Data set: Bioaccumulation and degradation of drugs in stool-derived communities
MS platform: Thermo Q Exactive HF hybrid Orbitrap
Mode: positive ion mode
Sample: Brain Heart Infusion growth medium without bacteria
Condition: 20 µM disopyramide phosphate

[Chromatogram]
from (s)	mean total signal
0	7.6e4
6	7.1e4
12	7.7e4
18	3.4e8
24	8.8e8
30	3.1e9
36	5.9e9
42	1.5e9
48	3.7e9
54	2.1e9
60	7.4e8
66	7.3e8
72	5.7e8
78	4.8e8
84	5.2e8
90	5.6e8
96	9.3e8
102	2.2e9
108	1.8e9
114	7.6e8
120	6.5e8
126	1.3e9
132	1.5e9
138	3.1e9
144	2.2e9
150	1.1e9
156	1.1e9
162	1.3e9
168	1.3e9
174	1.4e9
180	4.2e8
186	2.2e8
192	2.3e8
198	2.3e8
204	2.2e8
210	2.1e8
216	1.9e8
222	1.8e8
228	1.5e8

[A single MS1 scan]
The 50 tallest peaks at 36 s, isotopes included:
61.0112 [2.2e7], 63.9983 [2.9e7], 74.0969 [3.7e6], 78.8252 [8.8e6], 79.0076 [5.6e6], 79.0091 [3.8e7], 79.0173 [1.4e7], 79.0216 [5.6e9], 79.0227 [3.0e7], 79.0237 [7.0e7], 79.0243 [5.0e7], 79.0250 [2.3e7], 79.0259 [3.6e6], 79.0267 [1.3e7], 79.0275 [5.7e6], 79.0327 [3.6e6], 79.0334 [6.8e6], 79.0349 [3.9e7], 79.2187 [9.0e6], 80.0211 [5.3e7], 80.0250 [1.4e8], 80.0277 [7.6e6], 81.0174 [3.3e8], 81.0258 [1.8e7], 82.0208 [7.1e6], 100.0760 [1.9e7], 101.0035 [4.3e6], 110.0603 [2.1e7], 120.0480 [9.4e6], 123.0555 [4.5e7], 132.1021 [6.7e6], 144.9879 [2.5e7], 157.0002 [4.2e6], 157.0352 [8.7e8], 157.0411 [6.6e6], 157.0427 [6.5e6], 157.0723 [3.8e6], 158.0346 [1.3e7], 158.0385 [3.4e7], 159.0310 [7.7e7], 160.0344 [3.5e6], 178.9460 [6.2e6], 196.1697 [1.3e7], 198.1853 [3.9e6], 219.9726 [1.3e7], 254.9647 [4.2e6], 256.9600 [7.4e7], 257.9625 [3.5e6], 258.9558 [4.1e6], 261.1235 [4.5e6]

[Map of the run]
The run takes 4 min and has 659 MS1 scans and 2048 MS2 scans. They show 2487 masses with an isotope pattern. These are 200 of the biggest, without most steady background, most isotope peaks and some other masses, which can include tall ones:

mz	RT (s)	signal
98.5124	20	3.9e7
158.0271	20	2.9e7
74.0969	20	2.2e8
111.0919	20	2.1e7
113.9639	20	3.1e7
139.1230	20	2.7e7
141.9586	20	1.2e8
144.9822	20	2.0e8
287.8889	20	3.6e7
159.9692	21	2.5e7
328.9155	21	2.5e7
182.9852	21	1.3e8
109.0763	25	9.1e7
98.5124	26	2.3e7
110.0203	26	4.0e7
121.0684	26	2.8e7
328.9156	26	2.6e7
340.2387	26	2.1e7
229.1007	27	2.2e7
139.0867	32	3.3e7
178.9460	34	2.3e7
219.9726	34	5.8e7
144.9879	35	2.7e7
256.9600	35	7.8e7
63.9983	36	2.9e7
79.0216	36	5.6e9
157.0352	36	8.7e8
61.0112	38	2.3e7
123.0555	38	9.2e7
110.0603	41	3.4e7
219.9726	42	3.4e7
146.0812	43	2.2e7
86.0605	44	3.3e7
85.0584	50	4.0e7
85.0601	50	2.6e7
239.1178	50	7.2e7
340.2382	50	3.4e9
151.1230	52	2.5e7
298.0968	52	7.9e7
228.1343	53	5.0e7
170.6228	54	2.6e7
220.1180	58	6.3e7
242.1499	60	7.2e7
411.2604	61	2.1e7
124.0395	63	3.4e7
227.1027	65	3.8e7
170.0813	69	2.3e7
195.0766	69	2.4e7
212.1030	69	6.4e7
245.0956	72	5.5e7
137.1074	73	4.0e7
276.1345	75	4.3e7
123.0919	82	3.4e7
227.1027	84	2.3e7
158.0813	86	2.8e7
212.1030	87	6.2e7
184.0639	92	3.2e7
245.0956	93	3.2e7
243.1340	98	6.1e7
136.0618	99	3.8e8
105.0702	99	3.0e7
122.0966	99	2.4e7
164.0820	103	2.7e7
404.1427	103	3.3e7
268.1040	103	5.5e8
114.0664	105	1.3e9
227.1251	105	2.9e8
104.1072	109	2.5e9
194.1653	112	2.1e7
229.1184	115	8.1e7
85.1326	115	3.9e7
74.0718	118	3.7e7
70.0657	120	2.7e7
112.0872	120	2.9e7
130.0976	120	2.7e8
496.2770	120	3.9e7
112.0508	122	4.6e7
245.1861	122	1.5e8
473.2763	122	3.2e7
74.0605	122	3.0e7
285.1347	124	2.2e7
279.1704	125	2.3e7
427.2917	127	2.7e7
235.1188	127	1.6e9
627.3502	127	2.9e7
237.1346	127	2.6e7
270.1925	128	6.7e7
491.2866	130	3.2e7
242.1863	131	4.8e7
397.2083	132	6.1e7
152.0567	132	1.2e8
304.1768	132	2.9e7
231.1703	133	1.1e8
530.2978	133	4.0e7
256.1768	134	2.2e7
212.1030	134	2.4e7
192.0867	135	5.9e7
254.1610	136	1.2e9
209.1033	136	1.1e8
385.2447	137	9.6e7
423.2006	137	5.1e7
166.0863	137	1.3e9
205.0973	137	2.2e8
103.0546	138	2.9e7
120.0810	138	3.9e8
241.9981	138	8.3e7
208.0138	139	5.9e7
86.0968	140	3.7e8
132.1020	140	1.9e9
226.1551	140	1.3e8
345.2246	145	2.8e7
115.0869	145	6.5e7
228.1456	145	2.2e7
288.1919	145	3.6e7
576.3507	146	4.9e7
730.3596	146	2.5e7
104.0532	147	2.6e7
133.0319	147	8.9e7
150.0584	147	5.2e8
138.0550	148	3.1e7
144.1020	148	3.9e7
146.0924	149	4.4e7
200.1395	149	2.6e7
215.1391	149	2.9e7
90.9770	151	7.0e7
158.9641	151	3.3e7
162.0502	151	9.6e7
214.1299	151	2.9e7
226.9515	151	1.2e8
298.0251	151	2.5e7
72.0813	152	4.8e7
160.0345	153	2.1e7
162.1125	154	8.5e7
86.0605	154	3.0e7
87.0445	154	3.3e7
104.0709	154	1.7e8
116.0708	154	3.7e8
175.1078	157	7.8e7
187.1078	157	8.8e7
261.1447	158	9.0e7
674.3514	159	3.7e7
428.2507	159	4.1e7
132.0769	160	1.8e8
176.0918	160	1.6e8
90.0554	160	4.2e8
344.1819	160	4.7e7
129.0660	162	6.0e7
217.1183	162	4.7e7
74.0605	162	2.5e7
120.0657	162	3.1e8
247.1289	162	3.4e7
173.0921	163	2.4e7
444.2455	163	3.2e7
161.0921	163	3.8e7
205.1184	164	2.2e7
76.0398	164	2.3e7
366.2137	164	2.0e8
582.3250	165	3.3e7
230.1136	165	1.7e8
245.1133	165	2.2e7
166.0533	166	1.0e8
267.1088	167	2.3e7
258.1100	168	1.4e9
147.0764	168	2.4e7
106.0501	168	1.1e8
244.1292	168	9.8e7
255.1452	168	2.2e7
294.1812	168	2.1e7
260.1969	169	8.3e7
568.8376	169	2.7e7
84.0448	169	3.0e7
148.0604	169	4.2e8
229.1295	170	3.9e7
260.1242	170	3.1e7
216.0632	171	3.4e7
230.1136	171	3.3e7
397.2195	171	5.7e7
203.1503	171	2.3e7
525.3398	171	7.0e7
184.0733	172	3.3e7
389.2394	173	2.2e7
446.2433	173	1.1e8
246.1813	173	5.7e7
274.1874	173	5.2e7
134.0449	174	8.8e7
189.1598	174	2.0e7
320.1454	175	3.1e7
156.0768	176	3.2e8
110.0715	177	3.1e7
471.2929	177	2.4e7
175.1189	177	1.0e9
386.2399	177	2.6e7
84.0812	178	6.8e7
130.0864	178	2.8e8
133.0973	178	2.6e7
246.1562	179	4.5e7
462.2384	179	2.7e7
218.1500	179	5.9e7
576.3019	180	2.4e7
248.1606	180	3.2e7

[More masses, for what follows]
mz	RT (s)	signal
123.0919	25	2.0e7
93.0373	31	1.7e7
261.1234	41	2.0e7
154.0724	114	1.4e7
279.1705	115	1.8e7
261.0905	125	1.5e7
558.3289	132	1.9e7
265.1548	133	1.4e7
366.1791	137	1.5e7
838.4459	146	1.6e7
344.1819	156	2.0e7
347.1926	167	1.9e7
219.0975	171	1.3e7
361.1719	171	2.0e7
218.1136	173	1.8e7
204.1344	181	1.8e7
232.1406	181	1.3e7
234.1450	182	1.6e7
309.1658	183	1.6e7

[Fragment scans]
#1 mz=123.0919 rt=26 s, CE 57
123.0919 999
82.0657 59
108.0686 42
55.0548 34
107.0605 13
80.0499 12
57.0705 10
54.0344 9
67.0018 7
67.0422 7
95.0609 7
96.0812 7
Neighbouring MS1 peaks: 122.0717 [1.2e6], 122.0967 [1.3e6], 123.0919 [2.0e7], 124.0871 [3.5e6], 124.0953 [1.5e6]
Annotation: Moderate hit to 2,3,5-Trimethylpyrazine, Cc1cnc(C)c(C)n1; C7H10N2 as [M+H]+. The formula is firmer than the structure. Compound class: Diazines.
Assigned peaks:
  123.0919 = precursor
  108.0686 = C6H8N2+•
  96.0812 = C6H10N+ (loss of HCN)
  82.0657 = C5H8N+ (loss of C2H3N)
  80.0499 = C5H6N+ (loss of C2H5N)
  55.0548 = C4H7+ (loss of C3H4N2)
  54.0344 = C3H4N+ (loss of C4H7N)

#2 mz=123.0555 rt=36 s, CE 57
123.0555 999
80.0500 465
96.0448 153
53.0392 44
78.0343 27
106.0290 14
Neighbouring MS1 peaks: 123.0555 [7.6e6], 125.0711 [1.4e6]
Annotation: Level 2: Nicotinamide | C6H6N2O | [M+H]+ | c1cncc(C(N)=O)c1. Compound class: Pyridines and derivatives.
Assigned peaks:
  123.0555 = precursor
  106.0290 = C6H4NO+ (loss of NH3)
  96.0448 = C5H6NO+ (loss of HCN)
  80.0500 = C5H6N+ (loss of HNCO)
  78.0343 = C5H4N+ (loss of CH3NO)
  53.0392 = C4H5+ (loss of C2H2N2O)

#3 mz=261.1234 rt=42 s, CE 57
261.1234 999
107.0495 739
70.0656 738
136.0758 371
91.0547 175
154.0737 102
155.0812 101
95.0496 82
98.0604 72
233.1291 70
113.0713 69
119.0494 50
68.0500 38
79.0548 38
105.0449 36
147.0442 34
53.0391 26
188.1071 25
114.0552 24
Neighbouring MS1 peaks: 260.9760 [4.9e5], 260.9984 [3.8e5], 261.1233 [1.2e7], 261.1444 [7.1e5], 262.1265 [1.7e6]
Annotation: Putatively cyclo(tyrosyl-prolyl) (C14H16N2O3, [M+H]+): O=C1C(Cc2ccc(O)cc2)N=C(O)C2CCCN12. Belongs to Organic acids and derivatives > Carboxylic acids and derivatives.
Assigned peaks:
  261.1234 = precursor
  233.1291 = C13H17N2O2+ (loss of CO)
  188.1071 = C12H14NO+ (loss of C2H3NO2)
  155.0812 = C7H11N2O2+ (*C1N=C(O)C2CCCN2C1=O)
  154.0737 = C7H10N2O2+•
  147.0442 = C9H7O2+
  136.0758 = C8H10NO+ tyrosine immonium
  119.0494 = C8H7O+
  114.0552 = C5H8NO2+
  113.0713 = C5H9N2O+
  107.0495 = C7H7O+ hydroxybenzyl
  105.0449 = C6H5N2+
  98.0604 = C5H8NO+
  95.0496 = C6H7O+ (*c1ccc(O)cc1)
  91.0547 = C7H7+ benzyl/tropylium
  79.0548 = C6H7+
  70.0656 = C4H8N+ pyrrolinium (proline/pyrrolidine immonium)

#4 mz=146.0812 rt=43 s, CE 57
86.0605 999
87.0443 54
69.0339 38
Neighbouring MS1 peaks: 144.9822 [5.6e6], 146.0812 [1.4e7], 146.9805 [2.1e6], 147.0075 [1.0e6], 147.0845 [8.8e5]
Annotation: Likely 4-acetamidobutanoate, CC(=O)NCCCC(=O)O (C6H11NO3, [M+H]+).
Ranked candidates for C6H11NO3 [M+H]+:
  4-acetamidobutanoate, CC(=O)NCCCC(=O)O 0.76
  none of these 0.24
Assigned peaks:
  87.0443 = C4H7O2+ (*CCCC(=O)O)
  86.0605 = C4H8NO+ (*CCNC(C)=O)

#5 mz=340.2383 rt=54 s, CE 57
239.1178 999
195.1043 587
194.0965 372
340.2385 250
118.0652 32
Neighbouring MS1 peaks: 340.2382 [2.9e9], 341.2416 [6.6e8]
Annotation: C21H29N3O, seen as [M+H]+. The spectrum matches disopyramide, CC(C)N(CCC(C(N)=O)(c1ccccc1)c1ccccn1)C(C)C (MSI level 2).
Assigned peaks:
  340.2385 = precursor
  239.1178 = C15H15N2O+ (*CCC(C(N)=O)(c1ccccc1)c1ccccn1)
  195.1043 = C14H13N+•
  194.0965 = C14H12N+
  118.0652 = C8H8N+

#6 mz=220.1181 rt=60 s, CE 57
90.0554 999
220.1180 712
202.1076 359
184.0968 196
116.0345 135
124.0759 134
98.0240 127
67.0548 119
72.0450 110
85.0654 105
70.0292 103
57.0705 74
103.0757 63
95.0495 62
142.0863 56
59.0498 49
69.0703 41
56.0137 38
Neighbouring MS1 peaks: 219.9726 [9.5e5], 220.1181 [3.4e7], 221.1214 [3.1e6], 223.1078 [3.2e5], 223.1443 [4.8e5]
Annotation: [M+H]+ of pantothenic acid (C9H17NO5); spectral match. CC(C)(CO)C(O)C(=O)NCCC(=O)O.
Assigned peaks:
  220.1180 = precursor
  202.1076 = C9H16NO4+ (loss of H2O)
  184.0968 = C9H14NO3+ (loss of 2 H2O)
  142.0863 = C7H12NO2+ (loss of C2H6O3)
  124.0759 = C7H10NO+
  116.0345 = C4H6NO3+ (*C(=O)NCCC(=O)O)
  103.0757 = C5H11O2+ (*C(O)C(C)(C)CO)
  98.0240 = C4H4NO2+
  95.0495 = C6H7O+
  90.0554 = C3H8NO2+
  85.0654 = C5H9O+
  72.0450 = C3H6NO+
  70.0292 = C3H4NO+
  69.0703 = C5H9+
  67.0548 = C5H7+
  59.0498 = C3H7O+
  57.0705 = C4H9+

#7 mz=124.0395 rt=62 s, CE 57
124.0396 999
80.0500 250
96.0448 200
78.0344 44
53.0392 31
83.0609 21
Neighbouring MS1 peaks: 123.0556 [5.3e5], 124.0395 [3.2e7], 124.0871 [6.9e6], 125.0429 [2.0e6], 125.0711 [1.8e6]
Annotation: Putatively nicotinic acid (C6H5NO2, [M+H]+): OC(=O)c1cccnc1 Ambiguous: Isonicotinic acid (O=C(O)c1ccncc1) fits too. Class: Pyridines and derivatives.
Assigned peaks:
  124.0396 = precursor
  96.0448 = C5H6NO+ (loss of CO)
  80.0500 = C5H6N+ (loss of CO2)
  78.0344 = C5H4N+ (loss of CH2O2)
  53.0392 = C4H5+ (loss of C2HNO2)

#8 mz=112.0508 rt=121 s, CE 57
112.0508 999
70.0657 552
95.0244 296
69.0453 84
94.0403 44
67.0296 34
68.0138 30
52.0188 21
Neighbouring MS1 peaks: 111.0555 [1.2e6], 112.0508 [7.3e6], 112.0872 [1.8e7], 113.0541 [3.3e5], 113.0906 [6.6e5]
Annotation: Likely Cytosine, N=c1ccnc(O)[nH]1 (C4H5N3O, [M+H]+). The spectrum may be mixed.

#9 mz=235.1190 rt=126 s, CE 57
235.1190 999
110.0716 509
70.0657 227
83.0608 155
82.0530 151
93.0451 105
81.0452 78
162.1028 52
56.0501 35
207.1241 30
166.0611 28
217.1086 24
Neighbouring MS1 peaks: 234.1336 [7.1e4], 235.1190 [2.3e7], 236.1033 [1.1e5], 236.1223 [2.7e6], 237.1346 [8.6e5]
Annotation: Cyclo(his-pro), C11H14N4O2, [M+H]+, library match (level 2). SMILES O=C1NC(Cc2cnc[nH]2)C(=O)N2CCCC12. Class: Organic acids and derivatives / Carboxylic acids and derivatives.
Assigned peaks:
  235.1190 = precursor
  217.1086 = C11H13N4O+ (loss of H2O)
  207.1241 = C10H15N4O+ (loss of CO)
  166.0611 = C7H8N3O2+ (loss of C4H7N)
  162.1028 = C9H12N3+ (loss of C2H3NO2)
  110.0716 = C5H8N3+ histidine immonium
  93.0451 = C5H5N2+
  83.0608 = C4H7N2+ (*Cc1cnc[nH]1)
  81.0452 = C4H5N2+ (*Cc1cnc[nH]1)
  70.0657 = C4H8N+ pyrrolinium (proline/pyrrolidine immonium)
  56.0501 = C3H6N+

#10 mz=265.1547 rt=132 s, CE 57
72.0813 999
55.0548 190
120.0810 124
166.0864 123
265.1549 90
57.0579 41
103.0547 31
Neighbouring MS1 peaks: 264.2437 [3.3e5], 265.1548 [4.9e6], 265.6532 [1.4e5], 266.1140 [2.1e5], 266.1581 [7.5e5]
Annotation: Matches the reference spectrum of Valylphenylalanine. Formula C14H20N2O3, ion [M+H]+, structure C(Cc1ccccc1)(NC(=O)C(N)C(C)C)C(=O)O. (Carboxylic acids and derivatives).
Assigned peaks:
  265.1549 = precursor
  166.0864 = C9H12NO2+ (*NC(Cc1ccccc1)C(=O)O)
  120.0810 = C8H10N+ phenylalanine immonium
  103.0547 = C8H7+
  72.0813 = C4H10N+ valine immonium
  55.0548 = C4H7+

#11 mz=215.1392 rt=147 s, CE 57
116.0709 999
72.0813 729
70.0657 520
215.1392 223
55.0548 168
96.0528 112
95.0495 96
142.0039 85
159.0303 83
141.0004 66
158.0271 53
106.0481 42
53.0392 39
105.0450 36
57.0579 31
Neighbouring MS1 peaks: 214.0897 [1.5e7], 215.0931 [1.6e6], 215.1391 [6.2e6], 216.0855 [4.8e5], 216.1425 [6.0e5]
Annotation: Formula C10H18N2O3, ion [M+H]+. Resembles Valylproline (CC(C)C(N)C(=O)N1CCCC1C(=O)O) but not peak for peak; possibly an isomer. Belongs to Organic acids and derivatives > Carboxylic acids and derivatives.
Assigned peaks:
  215.1392 = precursor
  116.0709 = C5H10NO2+ (loss of C5H9NO)
  72.0813 = C4H10N+
  70.0657 = C4H8N+
  55.0548 = C4H7+

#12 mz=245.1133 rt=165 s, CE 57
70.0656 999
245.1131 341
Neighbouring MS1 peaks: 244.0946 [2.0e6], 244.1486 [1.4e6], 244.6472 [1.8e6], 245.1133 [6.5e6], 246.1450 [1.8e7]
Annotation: Likely Prolylglutamic acid, O=C(O)CCC(NC(=O)C1CCCN1)C(=O)O or a close isomer (C10H16N2O5, [M+H]+). Class: Carboxylic acids and derivatives.
Assigned peaks:
  245.1131 = precursor
  70.0656 = C4H8N+

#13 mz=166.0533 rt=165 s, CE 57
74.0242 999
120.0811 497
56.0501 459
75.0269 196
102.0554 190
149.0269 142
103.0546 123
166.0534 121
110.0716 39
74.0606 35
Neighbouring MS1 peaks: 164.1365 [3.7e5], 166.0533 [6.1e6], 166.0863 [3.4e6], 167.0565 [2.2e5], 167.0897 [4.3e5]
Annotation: Likely Methionine sulfoxide, C[S+]([O-])CCC(N)C(=O)O (C5H11NO3S, [M+H]+). Class: Carboxylic acids and derivatives.
Ranked candidates for C5H11NO3S [M+H]+:
  Methionine sulfoxide, C[S+]([O-])CCC(N)C(=O)O 0.87
  none of these 0.13
Assigned peaks:
  166.0534 = precursor
  149.0269 = C5H9O3S+ (loss of NH3)
  102.0554 = C4H8NO2+ (*CCC(N)C(=O)O)
  74.0242 = C2H4NO2+ (loss of C3H8OS)
  56.0501 = C3H6N+

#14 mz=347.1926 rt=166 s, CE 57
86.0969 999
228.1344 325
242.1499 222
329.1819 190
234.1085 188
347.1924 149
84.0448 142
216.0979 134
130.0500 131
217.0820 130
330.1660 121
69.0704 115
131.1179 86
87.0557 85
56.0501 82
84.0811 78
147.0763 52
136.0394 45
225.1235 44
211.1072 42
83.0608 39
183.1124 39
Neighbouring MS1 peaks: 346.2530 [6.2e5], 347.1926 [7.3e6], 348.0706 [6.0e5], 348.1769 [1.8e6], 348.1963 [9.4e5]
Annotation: [M+H]+ of C14H26N4O6; a weak lead is Ile-Asn-Thr, CCC(C)C(N)C(=O)NC(CC(N)=O)C(=O)NC(C(=O)O)C(C)O or something close to it.
Ranked candidates for C14H26N4O6 [M+H]+:
  Ile-Asn-Thr, CCC(C)C(N)C(=O)NC(CC(N)=O)C(=O)NC(C(=O)O)C(C)O 0.42
  Leu-Asn-Thr, CC(C)CC(N)C(=O)NC(CC(N)=O)C(=O)NC(C(=O)O)C(C)O 0.07
  none of these 0.51
Assigned peaks:
  347.1924 = precursor
  330.1660 = C14H24N3O6+ (loss of NH3)
  242.1499 = C11H20N3O3+
  234.1085 = C8H16N3O5+
  228.1344 = C10H18N3O3+
  225.1235 = C11H17N2O3+
  217.0820 = C8H13N2O5+
  216.0979 = C8H14N3O4+
  147.0763 = C5H11N2O3+
  136.0394 = C7H6NO2+
  131.1179 = C6H15N2O+
  130.0500 = C5H8NO3+
  87.0557 = C3H7N2O+
  86.0969 = C5H12N+
  84.0811 = C5H10N+
  84.0448 = C4H6NO+
  69.0704 = C5H9+
  56.0501 = C3H6N+

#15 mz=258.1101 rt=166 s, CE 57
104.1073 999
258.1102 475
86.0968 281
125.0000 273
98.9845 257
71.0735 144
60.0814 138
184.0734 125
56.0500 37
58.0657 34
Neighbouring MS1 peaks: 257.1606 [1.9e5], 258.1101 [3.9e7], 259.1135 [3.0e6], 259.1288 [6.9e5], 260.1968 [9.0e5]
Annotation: [M+H]+ of Glycero-3-phosphocholine (C8H20NO6P); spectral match. C[N+](C)(C)CCOP(=O)([O-])OCC(O)CO.
Assigned peaks:
  258.1102 = precursor
  184.0734 = C5H15NO4P+ (loss of C3H6O2)
  125.0000 = C2H6O4P+
  104.1073 = C5H14NO+
  98.9845 = H4O4P+
  86.0968 = C5H12N+
  60.0814 = C3H10N+
  58.0657 = C3H8N+
  56.0500 = C3H6N+

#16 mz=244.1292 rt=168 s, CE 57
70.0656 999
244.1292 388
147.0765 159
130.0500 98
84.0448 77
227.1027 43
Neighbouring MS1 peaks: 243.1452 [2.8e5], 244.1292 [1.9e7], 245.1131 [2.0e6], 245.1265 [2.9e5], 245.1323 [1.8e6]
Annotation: Likely Pro-Gln, NC(=O)CCC(NC(=O)C1CCCN1)C(=O)O or a close isomer (C10H17N3O4, [M+H]+). Class: Carboxylic acids and derivatives.
Assigned peaks:
  244.1292 = precursor
  227.1027 = C10H15N2O4+ (loss of NH3)
  147.0765 = C5H11N2O3+ (loss of C5H7NO)
  130.0500 = C5H8NO3+
  84.0448 = C4H6NO+
  70.0656 = C4H8N+

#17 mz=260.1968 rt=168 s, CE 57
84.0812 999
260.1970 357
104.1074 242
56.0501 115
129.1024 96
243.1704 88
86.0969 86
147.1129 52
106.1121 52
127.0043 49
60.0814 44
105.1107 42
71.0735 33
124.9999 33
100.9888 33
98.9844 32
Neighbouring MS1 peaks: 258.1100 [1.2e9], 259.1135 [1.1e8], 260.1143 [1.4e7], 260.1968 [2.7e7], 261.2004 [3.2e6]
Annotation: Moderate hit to H-Lys-Leu-OH, CC(C)CC(NC(=O)C(N)CCCCN)C(=O)O; C12H25N3O3 as [M+H]+. The formula is firmer than the structure.
Assigned peaks:
  260.1970 = precursor
  243.1704 = C12H23N2O3+ (loss of NH3)
  147.1129 = C6H15N2O2+
  129.1024 = C6H13N2O+
  86.0969 = C5H12N+
  84.0812 = C5H10N+
  56.0501 = C3H6N+

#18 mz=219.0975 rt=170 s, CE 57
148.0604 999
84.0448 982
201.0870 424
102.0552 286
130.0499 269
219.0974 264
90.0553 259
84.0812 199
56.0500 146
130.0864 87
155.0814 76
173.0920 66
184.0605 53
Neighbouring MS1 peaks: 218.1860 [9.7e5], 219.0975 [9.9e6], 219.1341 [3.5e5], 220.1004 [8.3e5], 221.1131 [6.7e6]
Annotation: Likely Alanine glutamate, CC(N)C(=O)NC(CCC(=O)O)C(=O)O or a close isomer (C8H14N2O5, [M+H]+). Class: Carboxylic acids and derivatives.
Assigned peaks:
  219.0974 = precursor
  201.0870 = C8H13N2O4+ (loss of H2O)
  184.0605 = C8H10NO4+ (loss of H2O + NH3)
  173.0920 = C7H13N2O3+ (loss of CH2O2)
  155.0814 = C7H11N2O2+ (loss of CH2O2 + H2O)
  148.0604 = C5H10NO4+ (loss of C3H5NO)
  130.0864 = C6H12NO2+ (loss of C2H3NO3)
  130.0499 = C5H8NO3+ (loss of C3H7NO2)
  102.0552 = C4H8NO2+
  90.0553 = C3H8NO2+
  84.0812 = C5H10N+
  84.0448 = C4H6NO+
  56.0500 = C3H6N+

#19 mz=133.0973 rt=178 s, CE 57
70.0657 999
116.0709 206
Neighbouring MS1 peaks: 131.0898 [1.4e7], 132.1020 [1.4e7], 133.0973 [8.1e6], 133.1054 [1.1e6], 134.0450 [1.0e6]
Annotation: Likely Ornithine, NCCCC(N)C(=O)O (C5H12N2O2, [M+H]+). Class: Carboxylic acids and derivatives.
Ranked candidates for C5H12N2O2 [M+H]+:
  Ornithine, NCCCC(N)C(=O)O 0.83
  none of these 0.17
Assigned peaks:
  116.0709 = C5H10NO2+ (loss of NH3)
  70.0657 = C4H8N+ (loss of CH5NO2)

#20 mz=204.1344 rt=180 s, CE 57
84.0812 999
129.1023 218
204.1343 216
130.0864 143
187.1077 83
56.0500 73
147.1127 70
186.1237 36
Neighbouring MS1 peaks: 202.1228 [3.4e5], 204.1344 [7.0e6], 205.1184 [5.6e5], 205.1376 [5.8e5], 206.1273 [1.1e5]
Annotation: [M+H]+ of C8H17N3O3; a weak lead is GK dipeptide, NCCCCC(NC(=O)CN)C(=O)O or something close to it. Class: Carboxylic acids and derivatives.
Assigned peaks:
  204.1343 = precursor
  187.1077 = C8H15N2O3+ (loss of NH3)
  147.1127 = C6H15N2O2+ (loss of C2H3NO)
  130.0864 = C6H12NO2+ (loss of C2H6N2O)
  129.1023 = C6H13N2O+ (loss of C2H5NO2)
  84.0812 = C5H10N+
  56.0500 = C3H6N+

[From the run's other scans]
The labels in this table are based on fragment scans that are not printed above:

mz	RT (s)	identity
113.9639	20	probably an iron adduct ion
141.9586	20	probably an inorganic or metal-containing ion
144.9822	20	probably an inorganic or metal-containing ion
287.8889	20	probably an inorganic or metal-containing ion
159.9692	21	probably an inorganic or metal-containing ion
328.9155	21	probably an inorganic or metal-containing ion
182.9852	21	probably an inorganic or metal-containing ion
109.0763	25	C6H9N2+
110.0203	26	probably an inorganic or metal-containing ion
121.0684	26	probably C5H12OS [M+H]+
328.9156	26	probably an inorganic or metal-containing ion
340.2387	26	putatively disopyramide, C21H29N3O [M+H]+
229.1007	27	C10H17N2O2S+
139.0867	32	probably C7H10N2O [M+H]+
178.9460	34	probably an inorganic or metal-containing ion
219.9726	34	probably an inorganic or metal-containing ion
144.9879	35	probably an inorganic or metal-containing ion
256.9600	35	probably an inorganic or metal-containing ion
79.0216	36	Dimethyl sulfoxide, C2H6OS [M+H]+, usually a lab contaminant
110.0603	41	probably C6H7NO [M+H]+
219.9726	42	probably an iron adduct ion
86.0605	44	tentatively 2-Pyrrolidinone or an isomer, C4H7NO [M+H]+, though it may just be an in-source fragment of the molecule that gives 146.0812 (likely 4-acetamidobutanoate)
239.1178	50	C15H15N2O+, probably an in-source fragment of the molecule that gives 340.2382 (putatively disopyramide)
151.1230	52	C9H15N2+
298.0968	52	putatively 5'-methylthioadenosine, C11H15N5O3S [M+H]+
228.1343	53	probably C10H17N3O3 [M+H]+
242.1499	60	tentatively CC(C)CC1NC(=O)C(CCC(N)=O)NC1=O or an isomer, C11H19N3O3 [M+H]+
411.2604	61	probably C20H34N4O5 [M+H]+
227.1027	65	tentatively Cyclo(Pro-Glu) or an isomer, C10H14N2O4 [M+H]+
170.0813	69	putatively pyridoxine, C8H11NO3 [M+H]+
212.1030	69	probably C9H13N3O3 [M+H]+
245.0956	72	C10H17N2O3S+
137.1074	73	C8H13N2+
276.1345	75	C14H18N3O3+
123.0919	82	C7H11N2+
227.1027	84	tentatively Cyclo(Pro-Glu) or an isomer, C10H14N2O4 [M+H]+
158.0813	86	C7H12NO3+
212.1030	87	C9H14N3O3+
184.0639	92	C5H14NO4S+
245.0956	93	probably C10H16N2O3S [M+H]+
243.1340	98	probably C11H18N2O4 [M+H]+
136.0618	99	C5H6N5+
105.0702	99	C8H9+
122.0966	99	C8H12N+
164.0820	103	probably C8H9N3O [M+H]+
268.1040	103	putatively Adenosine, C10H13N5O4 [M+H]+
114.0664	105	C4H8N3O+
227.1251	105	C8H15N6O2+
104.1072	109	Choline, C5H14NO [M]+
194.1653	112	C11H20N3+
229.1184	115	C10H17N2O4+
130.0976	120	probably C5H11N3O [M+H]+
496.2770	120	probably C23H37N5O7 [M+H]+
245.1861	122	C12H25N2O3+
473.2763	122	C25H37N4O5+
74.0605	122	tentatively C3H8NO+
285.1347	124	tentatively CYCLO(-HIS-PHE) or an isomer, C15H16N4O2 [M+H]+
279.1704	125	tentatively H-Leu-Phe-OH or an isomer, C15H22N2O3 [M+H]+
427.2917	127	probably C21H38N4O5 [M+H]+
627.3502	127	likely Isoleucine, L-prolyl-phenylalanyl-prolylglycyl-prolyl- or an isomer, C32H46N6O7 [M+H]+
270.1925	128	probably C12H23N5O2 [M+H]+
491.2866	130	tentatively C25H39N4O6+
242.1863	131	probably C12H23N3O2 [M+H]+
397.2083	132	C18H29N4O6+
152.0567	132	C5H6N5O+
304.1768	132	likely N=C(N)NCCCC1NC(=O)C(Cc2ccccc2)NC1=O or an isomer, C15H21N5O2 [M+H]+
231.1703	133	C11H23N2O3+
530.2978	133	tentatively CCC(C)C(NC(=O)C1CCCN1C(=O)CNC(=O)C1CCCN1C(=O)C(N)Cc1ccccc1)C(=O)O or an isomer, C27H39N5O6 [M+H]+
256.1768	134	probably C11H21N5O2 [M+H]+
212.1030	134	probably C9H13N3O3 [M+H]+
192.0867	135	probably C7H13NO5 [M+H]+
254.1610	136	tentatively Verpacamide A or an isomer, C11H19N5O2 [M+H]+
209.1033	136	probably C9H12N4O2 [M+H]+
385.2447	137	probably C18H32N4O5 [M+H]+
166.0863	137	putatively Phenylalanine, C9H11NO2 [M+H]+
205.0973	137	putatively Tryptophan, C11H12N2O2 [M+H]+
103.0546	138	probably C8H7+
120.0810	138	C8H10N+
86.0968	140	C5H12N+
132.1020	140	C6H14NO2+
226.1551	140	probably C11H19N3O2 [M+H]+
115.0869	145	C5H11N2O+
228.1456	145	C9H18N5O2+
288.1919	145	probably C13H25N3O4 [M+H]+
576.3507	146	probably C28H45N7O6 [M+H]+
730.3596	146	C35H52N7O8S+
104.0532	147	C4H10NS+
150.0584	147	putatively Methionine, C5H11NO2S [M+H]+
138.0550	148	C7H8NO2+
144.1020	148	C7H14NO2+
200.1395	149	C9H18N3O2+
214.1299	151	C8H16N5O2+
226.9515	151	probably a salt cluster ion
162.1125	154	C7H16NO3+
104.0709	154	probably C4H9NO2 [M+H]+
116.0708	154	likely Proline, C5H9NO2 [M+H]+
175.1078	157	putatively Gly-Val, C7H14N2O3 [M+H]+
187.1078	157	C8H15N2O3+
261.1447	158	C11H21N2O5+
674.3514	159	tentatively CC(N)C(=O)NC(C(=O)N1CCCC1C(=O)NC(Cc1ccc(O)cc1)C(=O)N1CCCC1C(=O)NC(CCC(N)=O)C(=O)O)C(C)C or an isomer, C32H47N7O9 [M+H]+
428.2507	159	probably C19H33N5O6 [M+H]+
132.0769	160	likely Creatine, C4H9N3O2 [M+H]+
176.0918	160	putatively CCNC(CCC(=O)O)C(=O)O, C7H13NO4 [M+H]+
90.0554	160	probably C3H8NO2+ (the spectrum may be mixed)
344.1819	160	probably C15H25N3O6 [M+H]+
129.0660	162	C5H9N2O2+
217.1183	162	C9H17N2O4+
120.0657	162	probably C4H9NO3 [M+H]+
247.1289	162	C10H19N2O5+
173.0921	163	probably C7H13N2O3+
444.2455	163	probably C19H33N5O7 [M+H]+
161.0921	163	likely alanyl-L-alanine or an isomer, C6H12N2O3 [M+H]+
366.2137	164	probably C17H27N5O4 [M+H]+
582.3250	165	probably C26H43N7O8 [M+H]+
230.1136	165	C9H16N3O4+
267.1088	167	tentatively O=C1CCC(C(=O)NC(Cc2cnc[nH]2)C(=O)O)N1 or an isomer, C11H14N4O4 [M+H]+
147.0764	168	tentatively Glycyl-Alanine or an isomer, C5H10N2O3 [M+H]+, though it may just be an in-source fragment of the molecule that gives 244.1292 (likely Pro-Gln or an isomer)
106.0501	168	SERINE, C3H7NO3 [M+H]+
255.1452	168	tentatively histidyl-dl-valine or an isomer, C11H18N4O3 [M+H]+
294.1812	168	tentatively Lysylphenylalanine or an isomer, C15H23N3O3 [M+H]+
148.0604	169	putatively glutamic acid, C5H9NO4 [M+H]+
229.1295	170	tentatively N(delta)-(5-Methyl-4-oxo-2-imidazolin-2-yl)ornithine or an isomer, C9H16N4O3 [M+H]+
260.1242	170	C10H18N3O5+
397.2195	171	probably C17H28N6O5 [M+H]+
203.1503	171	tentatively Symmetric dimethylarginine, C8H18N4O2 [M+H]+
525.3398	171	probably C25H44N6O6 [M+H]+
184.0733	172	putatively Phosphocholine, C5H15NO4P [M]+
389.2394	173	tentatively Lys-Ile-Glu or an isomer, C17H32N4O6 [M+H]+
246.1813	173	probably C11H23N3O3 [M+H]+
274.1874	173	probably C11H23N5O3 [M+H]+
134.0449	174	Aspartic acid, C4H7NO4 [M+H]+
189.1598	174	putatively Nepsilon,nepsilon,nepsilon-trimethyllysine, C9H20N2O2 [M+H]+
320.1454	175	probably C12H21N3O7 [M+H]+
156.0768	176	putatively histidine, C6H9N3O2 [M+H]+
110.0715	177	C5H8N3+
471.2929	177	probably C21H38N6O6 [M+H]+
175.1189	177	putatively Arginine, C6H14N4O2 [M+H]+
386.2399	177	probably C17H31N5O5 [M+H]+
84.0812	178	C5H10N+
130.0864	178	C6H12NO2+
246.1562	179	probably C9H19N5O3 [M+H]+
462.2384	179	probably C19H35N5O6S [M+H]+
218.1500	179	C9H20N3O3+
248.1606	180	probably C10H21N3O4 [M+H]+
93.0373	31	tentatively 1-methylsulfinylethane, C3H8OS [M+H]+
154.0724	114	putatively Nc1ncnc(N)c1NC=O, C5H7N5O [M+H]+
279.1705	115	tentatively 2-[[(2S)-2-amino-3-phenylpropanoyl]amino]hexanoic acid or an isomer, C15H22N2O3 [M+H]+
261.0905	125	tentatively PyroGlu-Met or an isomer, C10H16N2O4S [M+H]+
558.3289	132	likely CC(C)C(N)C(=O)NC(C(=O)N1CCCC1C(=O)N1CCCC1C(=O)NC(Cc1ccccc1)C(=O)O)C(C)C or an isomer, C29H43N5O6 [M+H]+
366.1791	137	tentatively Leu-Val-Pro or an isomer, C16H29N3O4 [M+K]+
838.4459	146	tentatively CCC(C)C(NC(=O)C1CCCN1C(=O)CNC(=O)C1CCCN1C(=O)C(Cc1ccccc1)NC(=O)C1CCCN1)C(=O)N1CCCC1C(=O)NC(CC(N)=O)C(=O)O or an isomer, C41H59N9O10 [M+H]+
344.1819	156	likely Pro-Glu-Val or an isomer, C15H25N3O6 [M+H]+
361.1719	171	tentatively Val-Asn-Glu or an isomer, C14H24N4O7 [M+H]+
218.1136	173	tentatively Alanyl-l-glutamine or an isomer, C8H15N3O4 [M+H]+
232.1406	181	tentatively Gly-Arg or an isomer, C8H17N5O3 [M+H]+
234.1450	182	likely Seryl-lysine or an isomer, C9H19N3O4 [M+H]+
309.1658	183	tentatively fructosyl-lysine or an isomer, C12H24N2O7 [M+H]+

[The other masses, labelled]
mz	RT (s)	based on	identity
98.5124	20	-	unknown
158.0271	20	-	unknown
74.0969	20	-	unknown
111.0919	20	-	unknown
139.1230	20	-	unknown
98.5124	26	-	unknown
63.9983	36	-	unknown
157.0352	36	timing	probably [2M+H]+ of the molecule that gives 79.0216 (Dimethyl sulfoxide), usually a lab contaminant
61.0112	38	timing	probably [M+H-H2O]+ of the molecule that gives 79.0216 (Dimethyl sulfoxide), usually a lab contaminant
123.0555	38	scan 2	putatively Nicotinamide, C6H6N2O [M+H]+
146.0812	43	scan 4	likely 4-acetamidobutanoate, C6H11NO3 [M+H]+
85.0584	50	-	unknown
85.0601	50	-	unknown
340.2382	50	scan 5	putatively disopyramide, C21H29N3O [M+H]+
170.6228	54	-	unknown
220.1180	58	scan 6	putatively pantothenic acid, C9H17NO5 [M+H]+
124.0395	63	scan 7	putatively nicotinic acid or an isomer, C6H5NO2 [M+H]+
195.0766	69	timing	probably [M+H-NH3]+ of the molecule that gives 212.1030 (C9H13N3O3)
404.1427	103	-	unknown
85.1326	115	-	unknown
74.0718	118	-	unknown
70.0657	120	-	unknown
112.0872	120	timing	probably [M+H-H2O]+ of the molecule that gives 130.0976 (C5H11N3O)
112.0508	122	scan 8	likely Cytosine, C4H5N3O [M+H]+ (the spectrum may be mixed)
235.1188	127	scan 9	putatively Cyclo(his-pro), C11H14N4O2 [M+H]+
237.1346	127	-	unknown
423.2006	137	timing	probably [M+K]+ of the molecule that gives 385.2447 (C18H32N4O5)
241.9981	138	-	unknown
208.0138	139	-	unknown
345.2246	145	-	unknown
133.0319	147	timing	probably [M+H-NH3]+ of the molecule that gives 150.0584 (putatively Methionine)
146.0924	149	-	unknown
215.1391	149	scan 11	tentatively Valylproline or an isomer, C10H18N2O3 [M+H]+
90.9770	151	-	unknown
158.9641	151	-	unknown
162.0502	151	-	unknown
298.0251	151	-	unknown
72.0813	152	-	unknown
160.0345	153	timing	probably [M+2Na-H]+ of the molecule that gives 116.0708 (likely Proline)
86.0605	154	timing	probably [M+H-H2O]+ of the molecule that gives 104.0709 (C4H9NO2)
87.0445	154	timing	probably [M+H-NH3]+ of the molecule that gives 104.0709 (C4H9NO2)
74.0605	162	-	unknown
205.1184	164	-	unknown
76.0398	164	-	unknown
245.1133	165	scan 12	likely Prolylglutamic acid or an isomer, C10H16N2O5 [M+H]+
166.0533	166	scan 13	likely Methionine sulfoxide, C5H11NO3S [M+H]+
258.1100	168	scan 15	putatively Glycero-3-phosphocholine, C8H20NO6P [M+H]+
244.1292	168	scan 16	likely Pro-Gln or an isomer, C10H17N3O4 [M+H]+
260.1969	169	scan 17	tentatively H-Lys-Leu-OH or an isomer, C12H25N3O3 [M+H]+
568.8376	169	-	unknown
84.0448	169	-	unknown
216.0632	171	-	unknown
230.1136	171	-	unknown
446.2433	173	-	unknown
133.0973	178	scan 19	likely Ornithine, C5H12N2O2 [M+H]+
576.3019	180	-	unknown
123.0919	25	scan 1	tentatively 2,3,5-Trimethylpyrazine or an isomer, C7H10N2 [M+H]+
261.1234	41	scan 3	putatively cyclo(tyrosyl-prolyl), C14H16N2O3 [M+H]+
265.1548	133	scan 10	putatively Valylphenylalanine, C14H20N2O3 [M+H]+
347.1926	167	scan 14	tentatively Ile-Asn-Thr or an isomer, C14H26N4O6 [M+H]+
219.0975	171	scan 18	likely Alanine glutamate or an isomer, C8H14N2O5 [M+H]+
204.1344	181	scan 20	tentatively GK dipeptide or an isomer, C8H17N3O3 [M+H]+

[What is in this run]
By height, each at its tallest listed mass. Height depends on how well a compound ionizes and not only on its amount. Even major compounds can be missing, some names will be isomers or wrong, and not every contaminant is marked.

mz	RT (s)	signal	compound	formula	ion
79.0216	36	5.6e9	Dimethyl sulfoxide, usually a lab contaminant	C2H6OS	[M+H]+
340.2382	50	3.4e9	putatively disopyramide	C21H29N3O	[M+H]+
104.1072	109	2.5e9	Choline	C5H14NO	[M]+
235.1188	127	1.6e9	putatively Cyclo(his-pro)	C11H14N4O2	[M+H]+
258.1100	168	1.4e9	putatively Glycero-3-phosphocholine	C8H20NO6P	[M+H]+
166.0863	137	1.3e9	putatively Phenylalanine	C9H11NO2	[M+H]+
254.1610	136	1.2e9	tentatively Verpacamide A or an isomer	C11H19N5O2	[M+H]+
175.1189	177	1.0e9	putatively Arginine	C6H14N4O2	[M+H]+
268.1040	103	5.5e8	putatively Adenosine	C10H13N5O4	[M+H]+
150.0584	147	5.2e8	putatively Methionine	C5H11NO2S	[M+H]+
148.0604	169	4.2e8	putatively glutamic acid	C5H9NO4	[M+H]+
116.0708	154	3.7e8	likely Proline	C5H9NO2	[M+H]+
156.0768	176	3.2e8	putatively histidine	C6H9N3O2	[M+H]+
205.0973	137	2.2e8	putatively Tryptophan	C11H12N2O2	[M+H]+
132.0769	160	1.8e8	likely Creatine	C4H9N3O2	[M+H]+
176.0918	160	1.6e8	putatively CCNC(CCC(=O)O)C(=O)O	C7H13NO4	[M+H]+
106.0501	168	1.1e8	SERINE	C3H7NO3	[M+H]+
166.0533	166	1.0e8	likely Methionine sulfoxide	C5H11NO3S	[M+H]+
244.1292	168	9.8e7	likely Pro-Gln or an isomer	C10H17N3O4	[M+H]+
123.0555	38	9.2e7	putatively Nicotinamide	C6H6N2O	[M+H]+
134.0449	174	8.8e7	Aspartic acid	C4H7NO4	[M+H]+
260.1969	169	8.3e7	tentatively H-Lys-Leu-OH or an isomer	C12H25N3O3	[M+H]+
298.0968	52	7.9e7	putatively 5'-methylthioadenosine	C11H15N5O3S	[M+H]+
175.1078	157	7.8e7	putatively Gly-Val	C7H14N2O3	[M+H]+
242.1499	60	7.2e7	tentatively CC(C)CC1NC(=O)C(CCC(N)=O)NC1=O or an isomer	C11H19N3O3	[M+H]+
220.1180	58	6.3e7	putatively pantothenic acid	C9H17NO5	[M+H]+
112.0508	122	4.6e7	likely Cytosine (the spectrum may be mixed)	C4H5N3O	[M+H]+
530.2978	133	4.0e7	tentatively CCC(C)C(NC(=O)C1CCCN1C(=O)CNC(=O)C1CCCN1C(=O)C(N)Cc1ccccc1)C(=O)O or an isomer	C27H39N5O6	[M+H]+
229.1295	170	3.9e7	tentatively N(delta)-(5-Methyl-4-oxo-2-imidazolin-2-yl)ornithine or an isomer	C9H16N4O3	[M+H]+
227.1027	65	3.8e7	tentatively Cyclo(Pro-Glu) or an isomer	C10H14N2O4	[M+H]+
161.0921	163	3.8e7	likely alanyl-L-alanine or an isomer	C6H12N2O3	[M+H]+
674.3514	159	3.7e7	tentatively CC(N)C(=O)NC(C(=O)N1CCCC1C(=O)NC(Cc1ccc(O)cc1)C(=O)N1CCCC1C(=O)NC(CCC(N)=O)C(=O)O)C(C)C or an isomer	C32H47N7O9	[M+H]+
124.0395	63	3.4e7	putatively nicotinic acid or an isomer	C6H5NO2	[M+H]+
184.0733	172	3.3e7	putatively Phosphocholine	C5H15NO4P	[M]+
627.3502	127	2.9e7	likely Isoleucine, L-prolyl-phenylalanyl-prolylglycyl-prolyl- or an isomer	C32H46N6O7	[M+H]+
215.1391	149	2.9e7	tentatively Valylproline or an isomer	C10H18N2O3	[M+H]+
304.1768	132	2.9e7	likely N=C(N)NCCCC1NC(=O)C(Cc2ccccc2)NC1=O or an isomer	C15H21N5O2	[M+H]+
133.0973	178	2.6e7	likely Ornithine	C5H12N2O2	[M+H]+
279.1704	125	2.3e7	tentatively H-Leu-Phe-OH or an isomer	C15H22N2O3	[M+H]+
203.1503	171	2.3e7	tentatively Symmetric dimethylarginine	C8H18N4O2	[M+H]+
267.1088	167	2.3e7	tentatively O=C1CCC(C(=O)NC(Cc2cnc[nH]2)C(=O)O)N1 or an isomer	C11H14N4O4	[M+H]+
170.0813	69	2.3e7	putatively pyridoxine	C8H11NO3	[M+H]+
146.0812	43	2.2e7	likely 4-acetamidobutanoate	C6H11NO3	[M+H]+
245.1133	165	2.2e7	likely Prolylglutamic acid or an isomer	C10H16N2O5	[M+H]+
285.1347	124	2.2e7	tentatively CYCLO(-HIS-PHE) or an isomer	C15H16N4O2	[M+H]+
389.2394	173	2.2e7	tentatively Lys-Ile-Glu or an isomer	C17H32N4O6	[M+H]+
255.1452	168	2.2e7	tentatively histidyl-dl-valine or an isomer	C11H18N4O3	[M+H]+
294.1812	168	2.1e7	tentatively Lysylphenylalanine or an isomer	C15H23N3O3	[M+H]+
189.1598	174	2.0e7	putatively Nepsilon,nepsilon,nepsilon-trimethyllysine	C9H20N2O2	[M+H]+
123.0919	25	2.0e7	tentatively 2,3,5-Trimethylpyrazine or an isomer	C7H10N2	[M+H]+
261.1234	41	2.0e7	putatively cyclo(tyrosyl-prolyl)	C14H16N2O3	[M+H]+
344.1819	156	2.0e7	likely Pro-Glu-Val or an isomer	C15H25N3O6	[M+H]+
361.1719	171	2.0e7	tentatively Val-Asn-Glu or an isomer	C14H24N4O7	[M+H]+
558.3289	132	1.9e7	likely CC(C)C(N)C(=O)NC(C(=O)N1CCCC1C(=O)N1CCCC1C(=O)NC(Cc1ccccc1)C(=O)O)C(C)C or an isomer	C29H43N5O6	[M+H]+
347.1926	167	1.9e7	tentatively Ile-Asn-Thr or an isomer	C14H26N4O6	[M+H]+
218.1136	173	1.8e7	tentatively Alanyl-l-glutamine or an isomer	C8H15N3O4	[M+H]+
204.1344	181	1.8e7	tentatively GK dipeptide or an isomer	C8H17N3O3	[M+H]+
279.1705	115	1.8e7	tentatively 2-[[(2S)-2-amino-3-phenylpropanoyl]amino]hexanoic acid or an isomer	C15H22N2O3	[M+H]+
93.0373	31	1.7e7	tentatively 1-methylsulfinylethane	C3H8OS	[M+H]+
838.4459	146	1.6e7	tentatively CCC(C)C(NC(=O)C1CCCN1C(=O)CNC(=O)C1CCCN1C(=O)C(Cc1ccccc1)NC(=O)C1CCCN1)C(=O)N1CCCC1C(=O)NC(CC(N)=O)C(=O)O or an isomer	C41H59N9O10	[M+H]+
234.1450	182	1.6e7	likely Seryl-lysine or an isomer	C9H19N3O4	[M+H]+
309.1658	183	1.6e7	tentatively fructosyl-lysine or an isomer	C12H24N2O7	[M+H]+
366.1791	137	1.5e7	tentatively Leu-Val-Pro or an isomer	C16H29N3O4	[M+K]+
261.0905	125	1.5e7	tentatively PyroGlu-Met or an isomer	C10H16N2O4S	[M+H]+
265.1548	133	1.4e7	putatively Valylphenylalanine	C14H20N2O3	[M+H]+
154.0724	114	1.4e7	putatively Nc1ncnc(N)c1NC=O	C5H7N5O	[M+H]+
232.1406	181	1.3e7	tentatively Gly-Arg or an isomer	C8H17N5O3	[M+H]+
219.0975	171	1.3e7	likely Alanine glutamate or an isomer	C8H14N2O5	[M+H]+